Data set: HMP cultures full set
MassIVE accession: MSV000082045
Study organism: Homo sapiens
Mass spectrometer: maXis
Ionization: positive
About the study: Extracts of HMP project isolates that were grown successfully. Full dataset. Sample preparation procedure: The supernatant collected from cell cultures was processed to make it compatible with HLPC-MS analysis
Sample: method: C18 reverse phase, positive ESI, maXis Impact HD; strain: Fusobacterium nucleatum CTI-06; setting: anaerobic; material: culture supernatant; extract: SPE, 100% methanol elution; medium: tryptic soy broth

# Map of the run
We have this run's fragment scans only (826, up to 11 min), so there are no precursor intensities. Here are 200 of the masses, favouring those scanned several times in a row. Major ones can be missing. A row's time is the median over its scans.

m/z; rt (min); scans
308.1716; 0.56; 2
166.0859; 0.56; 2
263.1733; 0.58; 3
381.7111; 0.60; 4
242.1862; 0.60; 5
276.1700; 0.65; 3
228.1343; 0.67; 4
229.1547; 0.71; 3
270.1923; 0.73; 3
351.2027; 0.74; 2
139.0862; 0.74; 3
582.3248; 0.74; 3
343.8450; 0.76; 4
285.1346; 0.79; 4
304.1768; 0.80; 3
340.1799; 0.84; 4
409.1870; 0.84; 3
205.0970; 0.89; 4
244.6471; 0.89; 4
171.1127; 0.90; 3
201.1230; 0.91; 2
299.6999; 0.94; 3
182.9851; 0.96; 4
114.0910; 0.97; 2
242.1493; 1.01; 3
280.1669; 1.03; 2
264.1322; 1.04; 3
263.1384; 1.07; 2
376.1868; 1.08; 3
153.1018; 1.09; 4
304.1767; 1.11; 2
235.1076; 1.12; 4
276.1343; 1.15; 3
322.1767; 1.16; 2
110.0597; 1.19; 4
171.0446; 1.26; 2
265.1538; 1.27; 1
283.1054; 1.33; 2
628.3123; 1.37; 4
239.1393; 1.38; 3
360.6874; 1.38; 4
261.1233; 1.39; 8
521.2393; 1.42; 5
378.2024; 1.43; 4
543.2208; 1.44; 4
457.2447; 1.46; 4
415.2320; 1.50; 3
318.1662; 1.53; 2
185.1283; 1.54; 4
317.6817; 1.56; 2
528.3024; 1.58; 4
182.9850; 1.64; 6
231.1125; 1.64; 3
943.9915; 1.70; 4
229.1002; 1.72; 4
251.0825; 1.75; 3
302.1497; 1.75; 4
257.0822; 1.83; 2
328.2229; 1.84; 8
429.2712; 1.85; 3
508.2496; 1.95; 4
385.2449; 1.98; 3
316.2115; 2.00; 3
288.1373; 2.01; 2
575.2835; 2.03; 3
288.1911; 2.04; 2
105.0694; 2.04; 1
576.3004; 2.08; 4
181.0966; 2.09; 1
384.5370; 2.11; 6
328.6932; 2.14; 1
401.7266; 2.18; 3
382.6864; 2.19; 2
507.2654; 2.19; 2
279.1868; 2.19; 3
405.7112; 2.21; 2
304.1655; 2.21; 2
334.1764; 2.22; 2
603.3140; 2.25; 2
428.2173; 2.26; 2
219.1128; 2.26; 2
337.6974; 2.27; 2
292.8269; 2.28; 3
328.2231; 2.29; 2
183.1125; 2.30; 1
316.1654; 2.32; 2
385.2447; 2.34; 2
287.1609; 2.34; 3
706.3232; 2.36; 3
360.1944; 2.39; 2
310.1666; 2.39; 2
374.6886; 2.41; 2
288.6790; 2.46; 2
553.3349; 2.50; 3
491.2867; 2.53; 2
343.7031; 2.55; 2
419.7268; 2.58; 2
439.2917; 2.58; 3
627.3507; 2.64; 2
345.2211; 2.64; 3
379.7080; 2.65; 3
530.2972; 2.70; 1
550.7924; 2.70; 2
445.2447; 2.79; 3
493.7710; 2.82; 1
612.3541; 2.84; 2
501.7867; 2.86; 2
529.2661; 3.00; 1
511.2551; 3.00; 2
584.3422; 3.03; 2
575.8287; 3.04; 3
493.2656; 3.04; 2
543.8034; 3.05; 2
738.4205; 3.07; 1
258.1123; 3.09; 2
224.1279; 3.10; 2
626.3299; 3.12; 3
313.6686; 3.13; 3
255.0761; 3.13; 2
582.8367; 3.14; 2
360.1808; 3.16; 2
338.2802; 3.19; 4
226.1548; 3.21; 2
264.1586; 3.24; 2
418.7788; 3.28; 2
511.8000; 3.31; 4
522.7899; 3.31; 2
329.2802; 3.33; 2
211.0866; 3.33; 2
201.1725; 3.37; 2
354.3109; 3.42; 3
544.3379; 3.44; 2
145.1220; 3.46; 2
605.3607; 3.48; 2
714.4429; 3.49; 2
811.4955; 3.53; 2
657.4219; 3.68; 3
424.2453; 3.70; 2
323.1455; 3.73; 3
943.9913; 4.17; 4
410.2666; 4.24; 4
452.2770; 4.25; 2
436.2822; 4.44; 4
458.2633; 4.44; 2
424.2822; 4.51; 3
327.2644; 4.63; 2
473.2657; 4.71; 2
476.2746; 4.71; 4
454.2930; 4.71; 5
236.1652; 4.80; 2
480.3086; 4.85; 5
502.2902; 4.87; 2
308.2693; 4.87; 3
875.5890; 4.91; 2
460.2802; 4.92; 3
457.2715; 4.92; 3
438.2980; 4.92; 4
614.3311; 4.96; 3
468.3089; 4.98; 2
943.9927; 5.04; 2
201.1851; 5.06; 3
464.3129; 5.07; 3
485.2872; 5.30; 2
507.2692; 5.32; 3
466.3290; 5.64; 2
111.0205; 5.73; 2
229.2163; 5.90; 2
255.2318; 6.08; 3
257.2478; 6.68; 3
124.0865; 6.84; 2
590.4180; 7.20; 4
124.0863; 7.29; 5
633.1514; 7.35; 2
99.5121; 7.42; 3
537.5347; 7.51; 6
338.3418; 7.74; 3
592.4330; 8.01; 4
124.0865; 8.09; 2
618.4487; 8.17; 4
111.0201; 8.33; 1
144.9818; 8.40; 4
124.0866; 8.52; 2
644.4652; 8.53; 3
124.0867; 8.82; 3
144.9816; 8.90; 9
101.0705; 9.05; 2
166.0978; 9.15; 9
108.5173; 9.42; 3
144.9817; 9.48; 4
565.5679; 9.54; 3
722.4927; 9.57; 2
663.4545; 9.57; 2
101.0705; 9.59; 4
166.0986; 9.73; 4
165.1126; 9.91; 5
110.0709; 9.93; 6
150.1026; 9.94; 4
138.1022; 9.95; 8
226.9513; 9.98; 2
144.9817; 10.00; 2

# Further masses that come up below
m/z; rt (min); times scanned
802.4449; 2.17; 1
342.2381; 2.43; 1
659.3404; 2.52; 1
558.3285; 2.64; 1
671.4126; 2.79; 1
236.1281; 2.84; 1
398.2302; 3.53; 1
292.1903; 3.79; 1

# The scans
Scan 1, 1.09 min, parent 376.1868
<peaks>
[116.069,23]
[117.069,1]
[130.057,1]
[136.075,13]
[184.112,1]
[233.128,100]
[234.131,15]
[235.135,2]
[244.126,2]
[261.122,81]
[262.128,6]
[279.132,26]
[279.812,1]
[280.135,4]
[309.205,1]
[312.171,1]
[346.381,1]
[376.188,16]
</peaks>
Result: Likely Pro-Tyr-Pro, O=C(NC(Cc1ccc(O)cc1)C(=O)N1CCCC1C(=O)O)C1CCCN1 or a close isomer (C19H25N3O5, [M+H]+).
Peak assignments: m/z 376.188 C19H26N3O5+ precursor; m/z 279.132 C14H19N2O4+ (loss of C5H7NO); m/z 261.122 C14H17N2O3+; m/z 233.128 C13H17N2O2+; m/z 136.075 C8H10NO+; m/z 116.069 C5H10NO2+

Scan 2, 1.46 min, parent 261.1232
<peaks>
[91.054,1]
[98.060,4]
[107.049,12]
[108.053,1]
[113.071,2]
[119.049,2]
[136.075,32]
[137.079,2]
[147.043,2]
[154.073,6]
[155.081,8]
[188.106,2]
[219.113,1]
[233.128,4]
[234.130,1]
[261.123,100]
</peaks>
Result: Tentative: cyclo(tyrosyl-prolyl) (C14H16N2O3, [M+H]+), c1cc(O)ccc1CC1N=C(O)C2CCCN2C1=O, or a close isomer. Compound class: Organic acids and derivatives > Carboxylic acids and derivatives.
Peak assignments: m/z 261.123 C14H17N2O3+ precursor; m/z 233.128 C13H17N2O2+ (loss of CO); m/z 188.106 C12H14NO+ (loss of C2H3NO2); m/z 155.081 C7H11N2O2+; m/z 154.073 C7H10N2O2+•; m/z 147.043 C9H7O2+; m/z 136.075 C8H10NO+; m/z 119.049 C8H7O+; m/z 113.071 C5H9N2O+; m/z 107.049 C7H7O+; m/z 98.060 C5H8NO+

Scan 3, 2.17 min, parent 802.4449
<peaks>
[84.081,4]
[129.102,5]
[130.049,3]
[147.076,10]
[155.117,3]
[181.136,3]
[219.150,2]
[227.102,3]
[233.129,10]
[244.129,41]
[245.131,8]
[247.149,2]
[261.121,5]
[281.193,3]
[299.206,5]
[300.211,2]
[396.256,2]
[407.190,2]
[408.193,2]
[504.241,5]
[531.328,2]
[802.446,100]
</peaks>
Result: [M+H]+ of C38H59N9O10; a weak lead is CC(NC(=O)C(N)CCCCN)C(=O)NC(C(=O)N1CCCC1C(=O)NC(Cc1ccc(O)cc1)C(=O)N1CCCC1C(=O)NC(CCC(N)=O)C(=O)O)C(C)C or something close to it. Likely class: Carboxylic acids and derivatives.
Peak assignments: m/z 802.446 C38H60N9O10+ precursor; m/z 299.206 C14H27N4O3+; m/z 247.149 C19H19+; m/z 233.129 C13H17N2O2+; m/z 219.150 C13H19N2O+; m/z 155.117 C8H15N2O+; m/z 147.076 C5H11N2O3+; m/z 130.049 C5H8NO3+; m/z 129.102 C6H13N2O+; m/z 84.081 C5H10N+

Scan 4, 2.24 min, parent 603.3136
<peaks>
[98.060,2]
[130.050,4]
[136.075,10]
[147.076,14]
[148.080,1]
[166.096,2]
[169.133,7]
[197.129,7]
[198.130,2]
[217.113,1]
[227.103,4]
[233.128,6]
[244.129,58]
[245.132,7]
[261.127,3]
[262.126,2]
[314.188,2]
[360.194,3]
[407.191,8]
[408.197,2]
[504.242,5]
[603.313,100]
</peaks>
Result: Likely CC(C)C(N)C(=O)N1CCCC1C(=O)NC(Cc1ccc(O)cc1)C(=O)N1CCCC1C(=O)NC(CCC(N)=O)C(=O)O or a close isomer (C29H42N6O8, [M+H]+). Likely class: Polypeptides.
Peak assignments: m/z 603.313 C29H43N6O8+ precursor; m/z 504.242 C24H34N5O7+ (loss of C5H9NO); m/z 407.191 C19H27N4O6+; m/z 360.194 C24H26NO2+; m/z 261.127 C19H17O+; m/z 244.129 C10H18N3O4+; m/z 233.128 C13H17N2O2+; m/z 197.129 C10H17N2O2+; m/z 169.133 C9H17N2O+; m/z 147.076 C5H11N2O3+; m/z 136.075 C8H10NO+; m/z 130.050 C5H8NO3+

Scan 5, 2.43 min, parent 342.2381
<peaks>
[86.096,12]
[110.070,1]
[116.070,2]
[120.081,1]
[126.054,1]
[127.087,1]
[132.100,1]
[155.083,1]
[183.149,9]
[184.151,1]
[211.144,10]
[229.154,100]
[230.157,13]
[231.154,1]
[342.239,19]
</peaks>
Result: [M+H]+ of diprotin A (C17H31N3O4); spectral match. OC(=O)C(NC(=O)C1CCCN1C(=O)C(N)C(C)CC)C(C)CC Regioisomers cannot be ruled out by MS2. Class: Organic acids and derivatives > Carboxylic acids and derivatives.
Peak assignments: m/z 342.239 C17H32N3O4+ precursor; m/z 229.154 C11H21N2O3+; m/z 211.144 C11H19N2O2+; m/z 183.149 C10H19N2O+; m/z 126.054 C6H8NO2+; m/z 86.096 C5H12N+

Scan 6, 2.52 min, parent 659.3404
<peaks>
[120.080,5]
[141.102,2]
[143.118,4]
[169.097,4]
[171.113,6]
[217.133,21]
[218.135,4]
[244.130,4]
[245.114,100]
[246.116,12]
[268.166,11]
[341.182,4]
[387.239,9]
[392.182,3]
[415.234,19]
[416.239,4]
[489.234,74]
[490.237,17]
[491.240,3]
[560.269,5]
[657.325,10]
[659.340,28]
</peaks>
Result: Likely CC(NC(=O)C(N)C(C)C)C(=O)N1CCCC1C(=O)NC(Cc1ccccc1)C(=O)N1CCCC1C(=O)NC(CCC(=O)O)C(=O)O or a close isomer (C32H46N6O9, [M+H]+). Likely class: Carboxylic acids and derivatives.
Peak assignments: m/z 659.340 C32H47N6O9+ precursor; m/z 560.269 C27H38N5O8+ (loss of C5H9NO); m/z 268.166 C13H22N3O3+; m/z 217.133 C13H17N2O+; m/z 171.113 C8H15N2O2+; m/z 120.080 C8H10N+

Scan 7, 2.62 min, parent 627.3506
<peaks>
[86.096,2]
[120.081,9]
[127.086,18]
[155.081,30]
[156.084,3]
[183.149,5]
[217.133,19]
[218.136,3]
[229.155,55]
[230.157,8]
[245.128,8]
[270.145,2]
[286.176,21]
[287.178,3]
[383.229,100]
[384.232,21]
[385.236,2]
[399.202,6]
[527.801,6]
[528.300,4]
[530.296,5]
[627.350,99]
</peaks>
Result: Likely Isoleucine, L-prolyl-phenylalanyl-prolylglycyl-prolyl-, CCC(C)C(NC(=O)C1CCCN1C(=O)CNC(=O)C1CCCN1C(=O)C(Cc1ccccc1)NC(=O)C1CCCN1)C(=O)O or a close isomer (C32H46N6O7, [M+H]+). Likely class: Polypeptides.
Peak assignments: m/z 627.350 C32H47N6O7+ precursor; m/z 530.296 C27H40N5O6+ (loss of C5H7NO); m/z 399.202 C21H27N4O4+; m/z 286.176 C13H24N3O4+; m/z 245.128 C14H17N2O2+; m/z 229.155 C11H21N2O3+; m/z 217.133 C13H17N2O+; m/z 183.149 C10H19N2O+; m/z 155.081 C7H11N2O2+; m/z 127.086 C6H11N2O+; m/z 120.081 C8H10N+

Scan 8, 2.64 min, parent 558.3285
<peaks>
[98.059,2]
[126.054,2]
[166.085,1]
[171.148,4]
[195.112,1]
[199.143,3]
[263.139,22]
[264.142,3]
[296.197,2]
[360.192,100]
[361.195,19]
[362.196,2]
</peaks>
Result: Likely CC(C)C(N)C(=O)NC(C(=O)N1CCCC1C(=O)N1CCCC1C(=O)NC(Cc1ccccc1)C(=O)O)C(C)C or a close isomer (C29H43N5O6, [M+H]+). Likely class: Polypeptides.
Peak assignments: m/z 360.192 C19H26N3O4+; m/z 263.139 C14H19N2O3+

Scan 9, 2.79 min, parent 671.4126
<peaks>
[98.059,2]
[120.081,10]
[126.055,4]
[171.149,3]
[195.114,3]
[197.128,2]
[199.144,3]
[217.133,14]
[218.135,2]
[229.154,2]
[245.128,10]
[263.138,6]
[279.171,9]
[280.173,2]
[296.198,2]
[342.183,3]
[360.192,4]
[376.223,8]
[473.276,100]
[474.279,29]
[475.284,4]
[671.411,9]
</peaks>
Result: [M+H]+ of C35H54N6O7; a weak lead is CC(C)CC(NC(=O)C(Cc1ccccc1)NC(=O)C1CCCN1C(=O)C1CCCN1C(=O)C(NC(=O)C(N)C(C)C)C(C)C)C(=O)O or something close to it. Likely class: Polypeptides.
Peak assignments: m/z 671.411 C35H55N6O7+ precursor; m/z 473.276 C25H37N4O5+; m/z 360.192 C19H26N3O4+; m/z 279.171 C15H23N2O3+; m/z 263.138 C14H19N2O3+; m/z 245.128 C14H17N2O2+; m/z 217.133 C13H17N2O+; m/z 120.081 C8H10N+

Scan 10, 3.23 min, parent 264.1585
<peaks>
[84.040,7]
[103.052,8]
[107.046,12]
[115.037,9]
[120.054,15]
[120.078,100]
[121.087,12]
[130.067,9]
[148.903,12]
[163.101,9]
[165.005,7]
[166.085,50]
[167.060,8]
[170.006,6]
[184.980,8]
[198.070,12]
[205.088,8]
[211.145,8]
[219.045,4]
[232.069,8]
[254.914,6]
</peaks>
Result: [M+H]+ of C15H21NO3; a weak lead is Phe-C6:0, CCCCCC(=O)NC(Cc1ccccc1)C(=O)O or something close to it. Likely class: Carboxylic acids and derivatives.
Peak assignments: m/z 166.085 C9H12NO2+ (loss of C6H10O); m/z 121.087 C8H11N+•
Possible structures for C15H21NO3 [M+H]+ (probability): Phe-C6:0, CCCCCC(=O)NC(Cc1ccccc1)C(=O)O (0.36); 2-(4-methylpentanoylamino)-3-phenylpropanoic acid, CC(C)CCC(=O)NC(Cc1ccccc1)C(=O)O (0.23); 2-(2-methylpentanoylamino)-3-phenylpropanoic acid, CCCC(C)C(=O)NC(Cc1ccccc1)C(=O)O (0.03); not listed (0.38)

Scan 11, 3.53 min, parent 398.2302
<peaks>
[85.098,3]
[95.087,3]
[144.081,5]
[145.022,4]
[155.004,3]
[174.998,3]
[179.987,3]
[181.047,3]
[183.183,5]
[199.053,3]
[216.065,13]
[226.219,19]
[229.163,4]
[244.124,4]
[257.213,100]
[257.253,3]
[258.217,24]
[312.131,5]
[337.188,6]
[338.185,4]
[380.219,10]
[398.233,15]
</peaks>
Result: Lipid: LPE 12:0 (C17H36NO7P, [M+H]+).
Peak assignments: m/z 398.233 C17H37NO7P+ precursor; m/z 380.219 C17H35NO6P+ (loss of H2O); m/z 144.081 C10H10N+

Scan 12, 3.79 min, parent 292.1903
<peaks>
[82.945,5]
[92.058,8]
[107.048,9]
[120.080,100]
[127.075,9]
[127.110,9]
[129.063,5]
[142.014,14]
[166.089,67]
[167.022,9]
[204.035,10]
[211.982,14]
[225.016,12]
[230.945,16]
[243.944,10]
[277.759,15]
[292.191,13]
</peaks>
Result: [M+H]+ of C17H25NO3; a weak lead is Phe-C8:0, CCCCCCCC(=O)NC(Cc1ccccc1)C(=O)O or something close to it. Some main peaks are unassigned, so the spectrum may be mixed.

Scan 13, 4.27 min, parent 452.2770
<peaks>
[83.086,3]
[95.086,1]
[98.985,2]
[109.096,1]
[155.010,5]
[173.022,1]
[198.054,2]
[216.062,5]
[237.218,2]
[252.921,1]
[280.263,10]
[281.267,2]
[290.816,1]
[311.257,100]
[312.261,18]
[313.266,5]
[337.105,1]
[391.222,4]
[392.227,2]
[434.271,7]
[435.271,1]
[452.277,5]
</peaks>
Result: LPE 16:1, C21H42NO7P, [M+H]+; lysophosphatidylethanolamine by its class-specific fragments. The chain is known only by its carbons and double bonds.
Peak assignments: m/z 452.277 C21H43NO7P+ precursor; m/z 391.222 C19H36O6P+ (loss of C2H7NO); m/z 311.257 C19H35O3+; m/z 280.263 C18H34NO+; m/z 216.062 C5H15NO6P+; m/z 155.010 C3H8O5P+

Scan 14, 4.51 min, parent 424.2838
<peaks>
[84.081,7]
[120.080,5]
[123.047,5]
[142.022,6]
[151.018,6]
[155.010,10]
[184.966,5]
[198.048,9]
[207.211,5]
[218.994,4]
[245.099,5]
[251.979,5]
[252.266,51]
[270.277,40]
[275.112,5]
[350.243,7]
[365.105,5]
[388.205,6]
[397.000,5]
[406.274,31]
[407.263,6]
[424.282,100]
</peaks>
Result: Probably LPE O-15:1, C20H42NO6P, as [M+H]+. A better scan would help confirm this.
Peak assignments: m/z 424.282 C20H43NO6P+ precursor; m/z 350.243 C17H37NO4P+ (loss of C3H6O2); m/z 270.277 C17H36NO+; m/z 252.266 C17H34N+; m/z 207.211 C15H27+; m/z 155.010 C3H8O5P+; m/z 120.080 C8H10N+; m/z 84.081 C5H10N+

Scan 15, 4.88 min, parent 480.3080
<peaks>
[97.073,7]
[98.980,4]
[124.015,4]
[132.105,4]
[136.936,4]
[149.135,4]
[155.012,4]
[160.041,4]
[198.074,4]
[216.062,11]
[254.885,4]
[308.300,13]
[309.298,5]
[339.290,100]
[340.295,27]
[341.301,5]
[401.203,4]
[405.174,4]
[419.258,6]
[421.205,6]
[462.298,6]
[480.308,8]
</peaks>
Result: [M+H]+ of LPE 18:1, C23H46NO7P (rule-based lipid annotation).
Peak assignments: m/z 480.308 C23H47NO7P+ precursor; m/z 462.298 C23H45NO6P+ (loss of H2O); m/z 339.290 C21H39O3+; m/z 216.062 C5H15NO6P+; m/z 124.015 C2H7NO3P+

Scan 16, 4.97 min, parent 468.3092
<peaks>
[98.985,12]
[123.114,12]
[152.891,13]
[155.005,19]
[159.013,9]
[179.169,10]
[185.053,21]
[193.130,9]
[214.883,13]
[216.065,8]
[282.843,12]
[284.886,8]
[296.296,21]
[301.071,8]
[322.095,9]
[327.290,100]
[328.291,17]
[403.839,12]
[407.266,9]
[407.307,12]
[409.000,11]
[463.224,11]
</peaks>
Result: lysophosphatidylethanolamine; LPE 17:0; C22H46NO7P; [M+H]+.
Peak assignments: m/z 327.290 C20H39O3+; m/z 296.296 C19H38NO+; m/z 98.985 H4O4P+

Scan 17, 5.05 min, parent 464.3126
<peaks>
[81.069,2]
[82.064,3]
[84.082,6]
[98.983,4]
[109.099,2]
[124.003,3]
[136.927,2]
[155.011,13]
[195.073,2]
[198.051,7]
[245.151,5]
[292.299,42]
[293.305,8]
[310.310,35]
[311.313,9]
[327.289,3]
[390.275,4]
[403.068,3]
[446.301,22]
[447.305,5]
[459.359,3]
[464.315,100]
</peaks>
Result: [M+H]+ of LPE O-18:2, C23H46NO6P.
Peak assignments: m/z 464.315 C23H47NO6P+ precursor; m/z 446.301 C23H45NO5P+ (loss of H2O); m/z 390.275 C20H41NO4P+ (loss of C3H6O2); m/z 327.289 C20H39O3+; m/z 310.310 C20H40NO+; m/z 292.299 C20H38N+; m/z 198.051 C5H13NO5P+; m/z 155.011 C3H8O5P+; m/z 98.983 H4O4P+; m/z 82.064 C5H8N+; m/z 81.069 C6H9+

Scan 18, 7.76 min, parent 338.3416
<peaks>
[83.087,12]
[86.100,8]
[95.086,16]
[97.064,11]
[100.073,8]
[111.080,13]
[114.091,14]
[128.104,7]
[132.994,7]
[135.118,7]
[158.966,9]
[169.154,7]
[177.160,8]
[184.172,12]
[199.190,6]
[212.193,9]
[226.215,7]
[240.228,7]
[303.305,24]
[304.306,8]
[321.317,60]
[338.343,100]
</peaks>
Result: Probably FA 22:1 amide, C22H43NO, as [M+H]+.
Peak assignments: m/z 338.343 C22H44NO+ precursor; m/z 321.317 C22H41O+ (loss of NH3); m/z 303.305 C22H39+ (loss of H2O + NH3); m/z 226.215 C14H28NO+; m/z 114.091 C6H12NO+; m/z 111.080 C7H11O+; m/z 97.064 C6H9O+; m/z 95.086 C7H11+; m/z 83.087 C6H11+

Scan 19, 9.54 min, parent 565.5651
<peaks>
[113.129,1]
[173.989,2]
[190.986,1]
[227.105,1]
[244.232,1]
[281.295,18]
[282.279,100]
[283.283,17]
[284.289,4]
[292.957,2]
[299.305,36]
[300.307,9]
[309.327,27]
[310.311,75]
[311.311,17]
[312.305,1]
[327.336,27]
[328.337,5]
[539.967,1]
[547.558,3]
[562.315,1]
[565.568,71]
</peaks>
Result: Likely N-[2-(hexadecanoylamino)ethyl]octadecanamide, CCCCCCCCCCCCCCCCCC(=O)NCCNC(=O)CCCCCCCCCCCCCCC or a close isomer (C36H72N2O2, [M+H]+). Likely class: Fatty Acyls.
Peak assignments: m/z 565.568 C36H73N2O2+ precursor; m/z 327.336 C20H43N2O+; m/z 310.311 C20H40NO+; m/z 309.327 C20H41N2+; m/z 299.305 C18H39N2O+; m/z 282.279 C18H36NO+; m/z 281.295 C18H37N2+

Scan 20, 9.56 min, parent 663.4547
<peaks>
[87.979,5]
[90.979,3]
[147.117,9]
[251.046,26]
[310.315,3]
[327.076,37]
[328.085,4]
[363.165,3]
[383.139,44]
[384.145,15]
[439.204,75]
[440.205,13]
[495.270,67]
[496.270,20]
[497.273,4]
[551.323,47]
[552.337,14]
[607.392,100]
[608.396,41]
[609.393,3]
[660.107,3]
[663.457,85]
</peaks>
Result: C42H63O4P, seen as [M+H]+. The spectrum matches Tris(2,4-di-tert-butylphenyl)phosphate, CC(C)(C)c1ccc(OP(=O)(Oc2ccc(C(C)(C)C)cc2C(C)(C)C)Oc2ccc(C(C)(C)C)cc2C(C)(C)C)c(C(C)(C)C)c1 (MSI level 2). Belongs to Organic acids and derivatives > Organic phosphoric acids and derivatives.
Peak assignments: m/z 663.457 C42H64O4P+ precursor; m/z 607.392 C38H56O4P+ (loss of C4H8); m/z 552.337 C34H49O4P+•; m/z 496.270 C30H41O4P+•; m/z 439.204 C26H32O4P+; m/z 384.145 C22H25O4P+•; m/z 383.139 C22H24O4P+; m/z 327.076 C18H16O4P+

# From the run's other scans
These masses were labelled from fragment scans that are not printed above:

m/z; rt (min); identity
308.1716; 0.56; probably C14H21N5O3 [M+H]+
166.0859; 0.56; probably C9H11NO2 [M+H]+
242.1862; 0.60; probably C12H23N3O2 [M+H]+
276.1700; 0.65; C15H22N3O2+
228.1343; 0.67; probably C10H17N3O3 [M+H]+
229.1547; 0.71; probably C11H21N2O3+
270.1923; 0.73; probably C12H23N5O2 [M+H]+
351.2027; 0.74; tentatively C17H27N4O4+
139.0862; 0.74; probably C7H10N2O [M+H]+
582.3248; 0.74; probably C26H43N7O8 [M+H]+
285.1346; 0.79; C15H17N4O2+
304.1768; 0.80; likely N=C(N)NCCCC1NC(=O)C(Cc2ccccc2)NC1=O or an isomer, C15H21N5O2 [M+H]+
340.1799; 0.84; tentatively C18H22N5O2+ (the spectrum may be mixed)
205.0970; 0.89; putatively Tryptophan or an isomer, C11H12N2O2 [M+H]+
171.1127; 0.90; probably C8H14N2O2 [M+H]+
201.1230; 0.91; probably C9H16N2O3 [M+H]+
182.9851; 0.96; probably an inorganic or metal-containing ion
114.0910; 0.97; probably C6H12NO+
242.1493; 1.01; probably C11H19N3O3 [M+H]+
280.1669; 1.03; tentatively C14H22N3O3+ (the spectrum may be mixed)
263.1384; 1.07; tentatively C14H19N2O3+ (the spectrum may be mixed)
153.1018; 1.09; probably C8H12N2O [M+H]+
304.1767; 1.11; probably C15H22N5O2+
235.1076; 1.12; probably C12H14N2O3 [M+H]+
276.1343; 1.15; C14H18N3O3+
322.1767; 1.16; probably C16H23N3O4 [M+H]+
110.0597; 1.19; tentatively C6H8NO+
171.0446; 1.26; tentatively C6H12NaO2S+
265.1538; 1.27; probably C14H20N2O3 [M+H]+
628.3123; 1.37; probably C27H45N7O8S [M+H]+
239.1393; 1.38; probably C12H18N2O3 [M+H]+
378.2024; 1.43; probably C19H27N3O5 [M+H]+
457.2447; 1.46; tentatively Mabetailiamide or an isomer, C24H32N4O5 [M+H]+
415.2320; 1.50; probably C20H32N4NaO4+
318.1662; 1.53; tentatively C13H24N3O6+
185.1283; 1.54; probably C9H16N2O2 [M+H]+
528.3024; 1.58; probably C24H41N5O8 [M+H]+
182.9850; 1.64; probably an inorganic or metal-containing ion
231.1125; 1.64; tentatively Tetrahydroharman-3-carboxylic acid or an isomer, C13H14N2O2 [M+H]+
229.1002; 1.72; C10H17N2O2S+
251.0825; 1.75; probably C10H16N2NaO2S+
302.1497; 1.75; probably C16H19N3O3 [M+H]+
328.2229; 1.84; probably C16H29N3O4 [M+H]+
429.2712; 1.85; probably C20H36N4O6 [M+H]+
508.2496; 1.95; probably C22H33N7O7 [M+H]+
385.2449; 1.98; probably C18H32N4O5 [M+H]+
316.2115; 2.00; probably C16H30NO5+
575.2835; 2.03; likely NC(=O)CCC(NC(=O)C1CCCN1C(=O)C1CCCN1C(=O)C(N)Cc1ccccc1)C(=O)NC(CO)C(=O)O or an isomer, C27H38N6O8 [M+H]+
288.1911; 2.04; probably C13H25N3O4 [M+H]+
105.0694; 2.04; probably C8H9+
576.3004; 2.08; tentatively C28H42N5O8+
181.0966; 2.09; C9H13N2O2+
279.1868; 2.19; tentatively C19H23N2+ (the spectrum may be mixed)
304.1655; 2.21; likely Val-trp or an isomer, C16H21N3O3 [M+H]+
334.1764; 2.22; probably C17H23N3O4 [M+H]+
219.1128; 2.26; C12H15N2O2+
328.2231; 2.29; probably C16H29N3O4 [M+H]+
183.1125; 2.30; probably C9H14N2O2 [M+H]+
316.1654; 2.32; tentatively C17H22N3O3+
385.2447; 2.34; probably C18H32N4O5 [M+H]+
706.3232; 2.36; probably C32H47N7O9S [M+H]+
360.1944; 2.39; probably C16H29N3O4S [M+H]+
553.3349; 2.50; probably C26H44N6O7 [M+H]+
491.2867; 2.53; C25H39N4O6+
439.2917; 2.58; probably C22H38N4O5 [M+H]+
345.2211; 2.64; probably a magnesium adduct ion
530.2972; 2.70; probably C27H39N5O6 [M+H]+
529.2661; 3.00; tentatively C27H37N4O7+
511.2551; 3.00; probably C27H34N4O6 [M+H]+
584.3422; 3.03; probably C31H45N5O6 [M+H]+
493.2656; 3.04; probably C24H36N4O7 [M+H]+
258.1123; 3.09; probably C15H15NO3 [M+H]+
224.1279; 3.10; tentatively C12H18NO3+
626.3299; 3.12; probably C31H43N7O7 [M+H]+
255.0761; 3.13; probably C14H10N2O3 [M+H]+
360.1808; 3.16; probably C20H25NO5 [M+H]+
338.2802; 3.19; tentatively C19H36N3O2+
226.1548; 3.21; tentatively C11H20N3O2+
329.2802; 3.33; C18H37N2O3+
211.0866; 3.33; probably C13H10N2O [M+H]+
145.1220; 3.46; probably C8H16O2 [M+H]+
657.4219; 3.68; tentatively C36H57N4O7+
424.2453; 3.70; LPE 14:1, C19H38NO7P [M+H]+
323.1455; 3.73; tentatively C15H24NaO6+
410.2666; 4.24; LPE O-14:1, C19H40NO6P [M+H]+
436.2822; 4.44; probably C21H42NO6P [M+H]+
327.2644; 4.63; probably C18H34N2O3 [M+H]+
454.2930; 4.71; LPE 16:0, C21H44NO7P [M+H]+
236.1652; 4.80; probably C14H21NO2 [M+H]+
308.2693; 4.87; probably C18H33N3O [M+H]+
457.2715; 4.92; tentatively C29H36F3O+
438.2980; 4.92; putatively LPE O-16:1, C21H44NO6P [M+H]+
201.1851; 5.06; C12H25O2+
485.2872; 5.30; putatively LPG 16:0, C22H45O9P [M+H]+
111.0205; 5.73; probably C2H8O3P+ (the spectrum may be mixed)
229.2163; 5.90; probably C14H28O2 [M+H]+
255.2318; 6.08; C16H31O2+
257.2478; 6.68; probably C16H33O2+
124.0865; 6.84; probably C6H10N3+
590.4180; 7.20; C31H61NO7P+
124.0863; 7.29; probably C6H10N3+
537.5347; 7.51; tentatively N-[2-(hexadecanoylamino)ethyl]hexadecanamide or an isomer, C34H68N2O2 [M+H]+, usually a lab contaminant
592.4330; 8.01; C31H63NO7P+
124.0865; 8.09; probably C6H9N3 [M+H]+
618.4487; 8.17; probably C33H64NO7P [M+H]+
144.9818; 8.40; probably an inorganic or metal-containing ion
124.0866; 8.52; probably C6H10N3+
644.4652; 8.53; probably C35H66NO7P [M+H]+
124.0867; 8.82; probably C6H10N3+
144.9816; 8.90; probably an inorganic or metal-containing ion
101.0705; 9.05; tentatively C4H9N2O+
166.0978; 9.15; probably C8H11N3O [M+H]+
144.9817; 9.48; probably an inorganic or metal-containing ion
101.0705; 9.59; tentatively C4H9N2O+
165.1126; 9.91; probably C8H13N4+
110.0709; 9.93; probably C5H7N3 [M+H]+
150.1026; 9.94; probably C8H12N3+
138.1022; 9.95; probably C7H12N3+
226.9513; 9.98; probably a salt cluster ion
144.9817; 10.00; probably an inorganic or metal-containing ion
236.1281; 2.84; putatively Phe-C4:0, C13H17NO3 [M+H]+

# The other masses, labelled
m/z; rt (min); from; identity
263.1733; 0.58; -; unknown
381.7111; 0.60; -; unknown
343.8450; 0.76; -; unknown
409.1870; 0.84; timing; probably [2M+H]+ of the molecule that gives 205.0970 (putatively Tryptophan or an isomer)
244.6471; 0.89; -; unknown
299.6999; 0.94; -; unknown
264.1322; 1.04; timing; probably [M+Na]+ of the molecule that gives 242.1493 (C11H19N3O3)
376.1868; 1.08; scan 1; likely Pro-Tyr-Pro or an isomer, C19H25N3O5 [M+H]+
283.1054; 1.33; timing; probably [M+Na]+ of the molecule that gives 261.1233 (tentatively cyclo(tyrosyl-prolyl) or an isomer)
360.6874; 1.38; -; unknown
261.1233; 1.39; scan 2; tentatively cyclo(tyrosyl-prolyl) or an isomer, C14H16N2O3 [M+H]+
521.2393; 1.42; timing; probably [2M+H]+ of the molecule that gives 261.1233 (tentatively cyclo(tyrosyl-prolyl) or an isomer)
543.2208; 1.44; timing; probably [2M+Na]+ of the molecule that gives 261.1233 (tentatively cyclo(tyrosyl-prolyl) or an isomer)
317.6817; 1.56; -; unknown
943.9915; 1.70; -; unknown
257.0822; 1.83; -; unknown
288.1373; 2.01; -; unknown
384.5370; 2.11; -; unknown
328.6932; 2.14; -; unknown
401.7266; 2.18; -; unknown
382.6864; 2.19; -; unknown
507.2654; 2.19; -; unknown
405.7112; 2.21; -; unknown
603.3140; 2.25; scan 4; likely CC(C)C(N)C(=O)N1CCCC1C(=O)NC(Cc1ccc(O)cc1)C(=O)N1CCCC1C(=O)NC(CCC(N)=O)C(=O)O or an isomer, C29H42N6O8 [M+H]+
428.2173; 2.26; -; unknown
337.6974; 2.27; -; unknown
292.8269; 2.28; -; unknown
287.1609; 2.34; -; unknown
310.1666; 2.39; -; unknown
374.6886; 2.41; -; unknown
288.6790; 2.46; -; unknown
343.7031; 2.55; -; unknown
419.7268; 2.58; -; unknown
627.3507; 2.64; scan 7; likely Isoleucine, L-prolyl-phenylalanyl-prolylglycyl-prolyl- or an isomer, C32H46N6O7 [M+H]+
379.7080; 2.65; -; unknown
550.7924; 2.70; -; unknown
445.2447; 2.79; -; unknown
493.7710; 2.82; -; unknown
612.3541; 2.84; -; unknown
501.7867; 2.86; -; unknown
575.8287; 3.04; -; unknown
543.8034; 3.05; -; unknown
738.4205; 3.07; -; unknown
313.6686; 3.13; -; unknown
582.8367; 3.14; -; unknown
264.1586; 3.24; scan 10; tentatively Phe-C6:0 or an isomer, C15H21NO3 [M+H]+
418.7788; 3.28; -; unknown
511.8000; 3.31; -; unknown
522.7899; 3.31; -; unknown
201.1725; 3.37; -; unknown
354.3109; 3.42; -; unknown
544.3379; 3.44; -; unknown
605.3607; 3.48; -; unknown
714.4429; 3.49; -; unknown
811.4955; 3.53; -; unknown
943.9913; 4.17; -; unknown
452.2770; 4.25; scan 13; LPE 16:1, C21H42NO7P [M+H]+
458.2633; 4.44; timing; probably [M+Na]+ of the molecule that gives 436.2822 (C21H42NO6P)
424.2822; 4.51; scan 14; likely LPE O-15:1, C20H42NO6P [M+H]+
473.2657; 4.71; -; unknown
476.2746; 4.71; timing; probably [M+Na]+ of the molecule that gives 454.2930 (LPE 16:0)
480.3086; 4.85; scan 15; LPE 18:1, C23H46NO7P [M+H]+
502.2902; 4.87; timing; probably [M+Na]+ of the molecule that gives 480.3086 (LPE 18:1)
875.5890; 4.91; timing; probably [2M+H]+ of the molecule that gives 438.2980 (putatively LPE O-16:1)
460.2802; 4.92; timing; probably [M+Na]+ of the molecule that gives 438.2980 (putatively LPE O-16:1)
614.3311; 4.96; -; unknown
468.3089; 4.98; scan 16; LPE 17:0, C22H46NO7P [M+H]+
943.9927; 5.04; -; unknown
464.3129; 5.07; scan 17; LPE O-18:2, C23H46NO6P [M+H]+
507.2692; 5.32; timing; probably [M+Na]+ of the molecule that gives 485.2872 (putatively LPG 16:0)
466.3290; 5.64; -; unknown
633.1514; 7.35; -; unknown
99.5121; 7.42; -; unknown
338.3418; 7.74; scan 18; likely FA 22:1 amide, C22H43NO [M+H]+, usually a lab contaminant
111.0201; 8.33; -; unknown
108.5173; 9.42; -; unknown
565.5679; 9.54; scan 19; likely N-[2-(hexadecanoylamino)ethyl]octadecanamide or an isomer, C36H72N2O2 [M+H]+, usually a lab contaminant
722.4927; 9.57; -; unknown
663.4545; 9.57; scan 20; putatively Tris(2,4-di-tert-butylphenyl)phosphate, C42H63O4P [M+H]+, usually a lab contaminant
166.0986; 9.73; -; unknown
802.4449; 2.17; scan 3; tentatively CC(NC(=O)C(N)CCCCN)C(=O)NC(C(=O)N1CCCC1C(=O)NC(Cc1ccc(O)cc1)C(=O)N1CCCC1C(=O)NC(CCC(N)=O)C(=O)O)C(C)C or an isomer, C38H59N9O10 [M+H]+
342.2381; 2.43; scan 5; putatively diprotin A or an isomer, C17H31N3O4 [M+H]+
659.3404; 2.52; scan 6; likely CC(NC(=O)C(N)C(C)C)C(=O)N1CCCC1C(=O)NC(Cc1ccccc1)C(=O)N1CCCC1C(=O)NC(CCC(=O)O)C(=O)O or an isomer, C32H46N6O9 [M+H]+
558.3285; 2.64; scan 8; likely CC(C)C(N)C(=O)NC(C(=O)N1CCCC1C(=O)N1CCCC1C(=O)NC(Cc1ccccc1)C(=O)O)C(C)C or an isomer, C29H43N5O6 [M+H]+
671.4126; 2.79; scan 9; tentatively CC(C)CC(NC(=O)C(Cc1ccccc1)NC(=O)C1CCCN1C(=O)C1CCCN1C(=O)C(NC(=O)C(N)C(C)C)C(C)C)C(=O)O or an isomer, C35H54N6O7 [M+H]+
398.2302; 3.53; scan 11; LPE 12:0, C17H36NO7P [M+H]+
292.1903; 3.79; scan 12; tentatively Phe-C8:0 or an isomer, C17H25NO3 [M+H]+ (the spectrum may be mixed)

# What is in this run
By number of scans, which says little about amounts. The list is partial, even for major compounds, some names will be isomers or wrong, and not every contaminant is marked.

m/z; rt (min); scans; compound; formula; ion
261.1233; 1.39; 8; tentatively cyclo(tyrosyl-prolyl) or an isomer; C14H16N2O3; [M+H]+
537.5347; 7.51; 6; tentatively N-[2-(hexadecanoylamino)ethyl]hexadecanamide or an isomer, usually a lab contaminant; C34H68N2O2; [M+H]+
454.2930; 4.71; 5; LPE 16:0; C21H44NO7P; [M+H]+
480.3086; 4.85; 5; LPE 18:1; C23H46NO7P; [M+H]+
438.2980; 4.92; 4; putatively LPE O-16:1; C21H44NO6P; [M+H]+
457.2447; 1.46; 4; tentatively Mabetailiamide or an isomer; C24H32N4O5; [M+H]+
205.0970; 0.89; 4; putatively Tryptophan or an isomer; C11H12N2O2; [M+H]+
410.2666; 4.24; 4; LPE O-14:1; C19H40NO6P; [M+H]+
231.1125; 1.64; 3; tentatively Tetrahydroharman-3-carboxylic acid or an isomer; C13H14N2O2; [M+H]+
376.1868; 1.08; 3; likely Pro-Tyr-Pro or an isomer; C19H25N3O5; [M+H]+
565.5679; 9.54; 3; likely N-[2-(hexadecanoylamino)ethyl]octadecanamide or an isomer, usually a lab contaminant; C36H72N2O2; [M+H]+
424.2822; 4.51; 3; likely LPE O-15:1; C20H42NO6P; [M+H]+
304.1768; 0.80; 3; likely N=C(N)NCCCC1NC(=O)C(Cc2ccccc2)NC1=O or an isomer; C15H21N5O2; [M+H]+
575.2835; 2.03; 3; likely NC(=O)CCC(NC(=O)C1CCCN1C(=O)C1CCCN1C(=O)C(N)Cc1ccccc1)C(=O)NC(CO)C(=O)O or an isomer; C27H38N6O8; [M+H]+
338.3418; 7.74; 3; likely FA 22:1 amide, usually a lab contaminant; C22H43NO; [M+H]+
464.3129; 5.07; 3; LPE O-18:2; C23H46NO6P; [M+H]+
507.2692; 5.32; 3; putatively LPG 16:0; C22H45O9P; probably [M+Na]+
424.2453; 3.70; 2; LPE 14:1; C19H38NO7P; [M+H]+
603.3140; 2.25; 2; likely CC(C)C(N)C(=O)N1CCCC1C(=O)NC(Cc1ccc(O)cc1)C(=O)N1CCCC1C(=O)NC(CCC(N)=O)C(=O)O or an isomer; C29H42N6O8; [M+H]+
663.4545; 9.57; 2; putatively Tris(2,4-di-tert-butylphenyl)phosphate, usually a lab contaminant; C42H63O4P; [M+H]+
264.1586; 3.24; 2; tentatively Phe-C6:0 or an isomer; C15H21NO3; [M+H]+
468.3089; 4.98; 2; LPE 17:0; C22H46NO7P; [M+H]+
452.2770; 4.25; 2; LPE 16:1; C21H42NO7P; [M+H]+
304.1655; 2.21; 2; likely Val-trp or an isomer; C16H21N3O3; [M+H]+
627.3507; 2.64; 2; likely Isoleucine, L-prolyl-phenylalanyl-prolylglycyl-prolyl- or an isomer; C32H46N6O7; [M+H]+
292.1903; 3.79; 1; tentatively Phe-C8:0 or an isomer (the spectrum may be mixed); C17H25NO3; [M+H]+
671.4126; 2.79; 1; tentatively CC(C)CC(NC(=O)C(Cc1ccccc1)NC(=O)C1CCCN1C(=O)C1CCCN1C(=O)C(NC(=O)C(N)C(C)C)C(C)C)C(=O)O or an isomer; C35H54N6O7; [M+H]+
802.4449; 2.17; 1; tentatively CC(NC(=O)C(N)CCCCN)C(=O)NC(C(=O)N1CCCC1C(=O)NC(Cc1ccc(O)cc1)C(=O)N1CCCC1C(=O)NC(CCC(N)=O)C(=O)O)C(C)C or an isomer; C38H59N9O10; [M+H]+
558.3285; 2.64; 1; likely CC(C)C(N)C(=O)NC(C(=O)N1CCCC1C(=O)N1CCCC1C(=O)NC(Cc1ccccc1)C(=O)O)C(C)C or an isomer; C29H43N5O6; [M+H]+
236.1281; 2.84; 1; putatively Phe-C4:0; C13H17NO3; [M+H]+
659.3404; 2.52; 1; likely CC(NC(=O)C(N)C(C)C)C(=O)N1CCCC1C(=O)NC(Cc1ccccc1)C(=O)N1CCCC1C(=O)NC(CCC(=O)O)C(=O)O or an isomer; C32H46N6O9; [M+H]+
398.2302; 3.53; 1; LPE 12:0; C17H36NO7P; [M+H]+
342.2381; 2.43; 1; putatively diprotin A or an isomer; C17H31N3O4; [M+H]+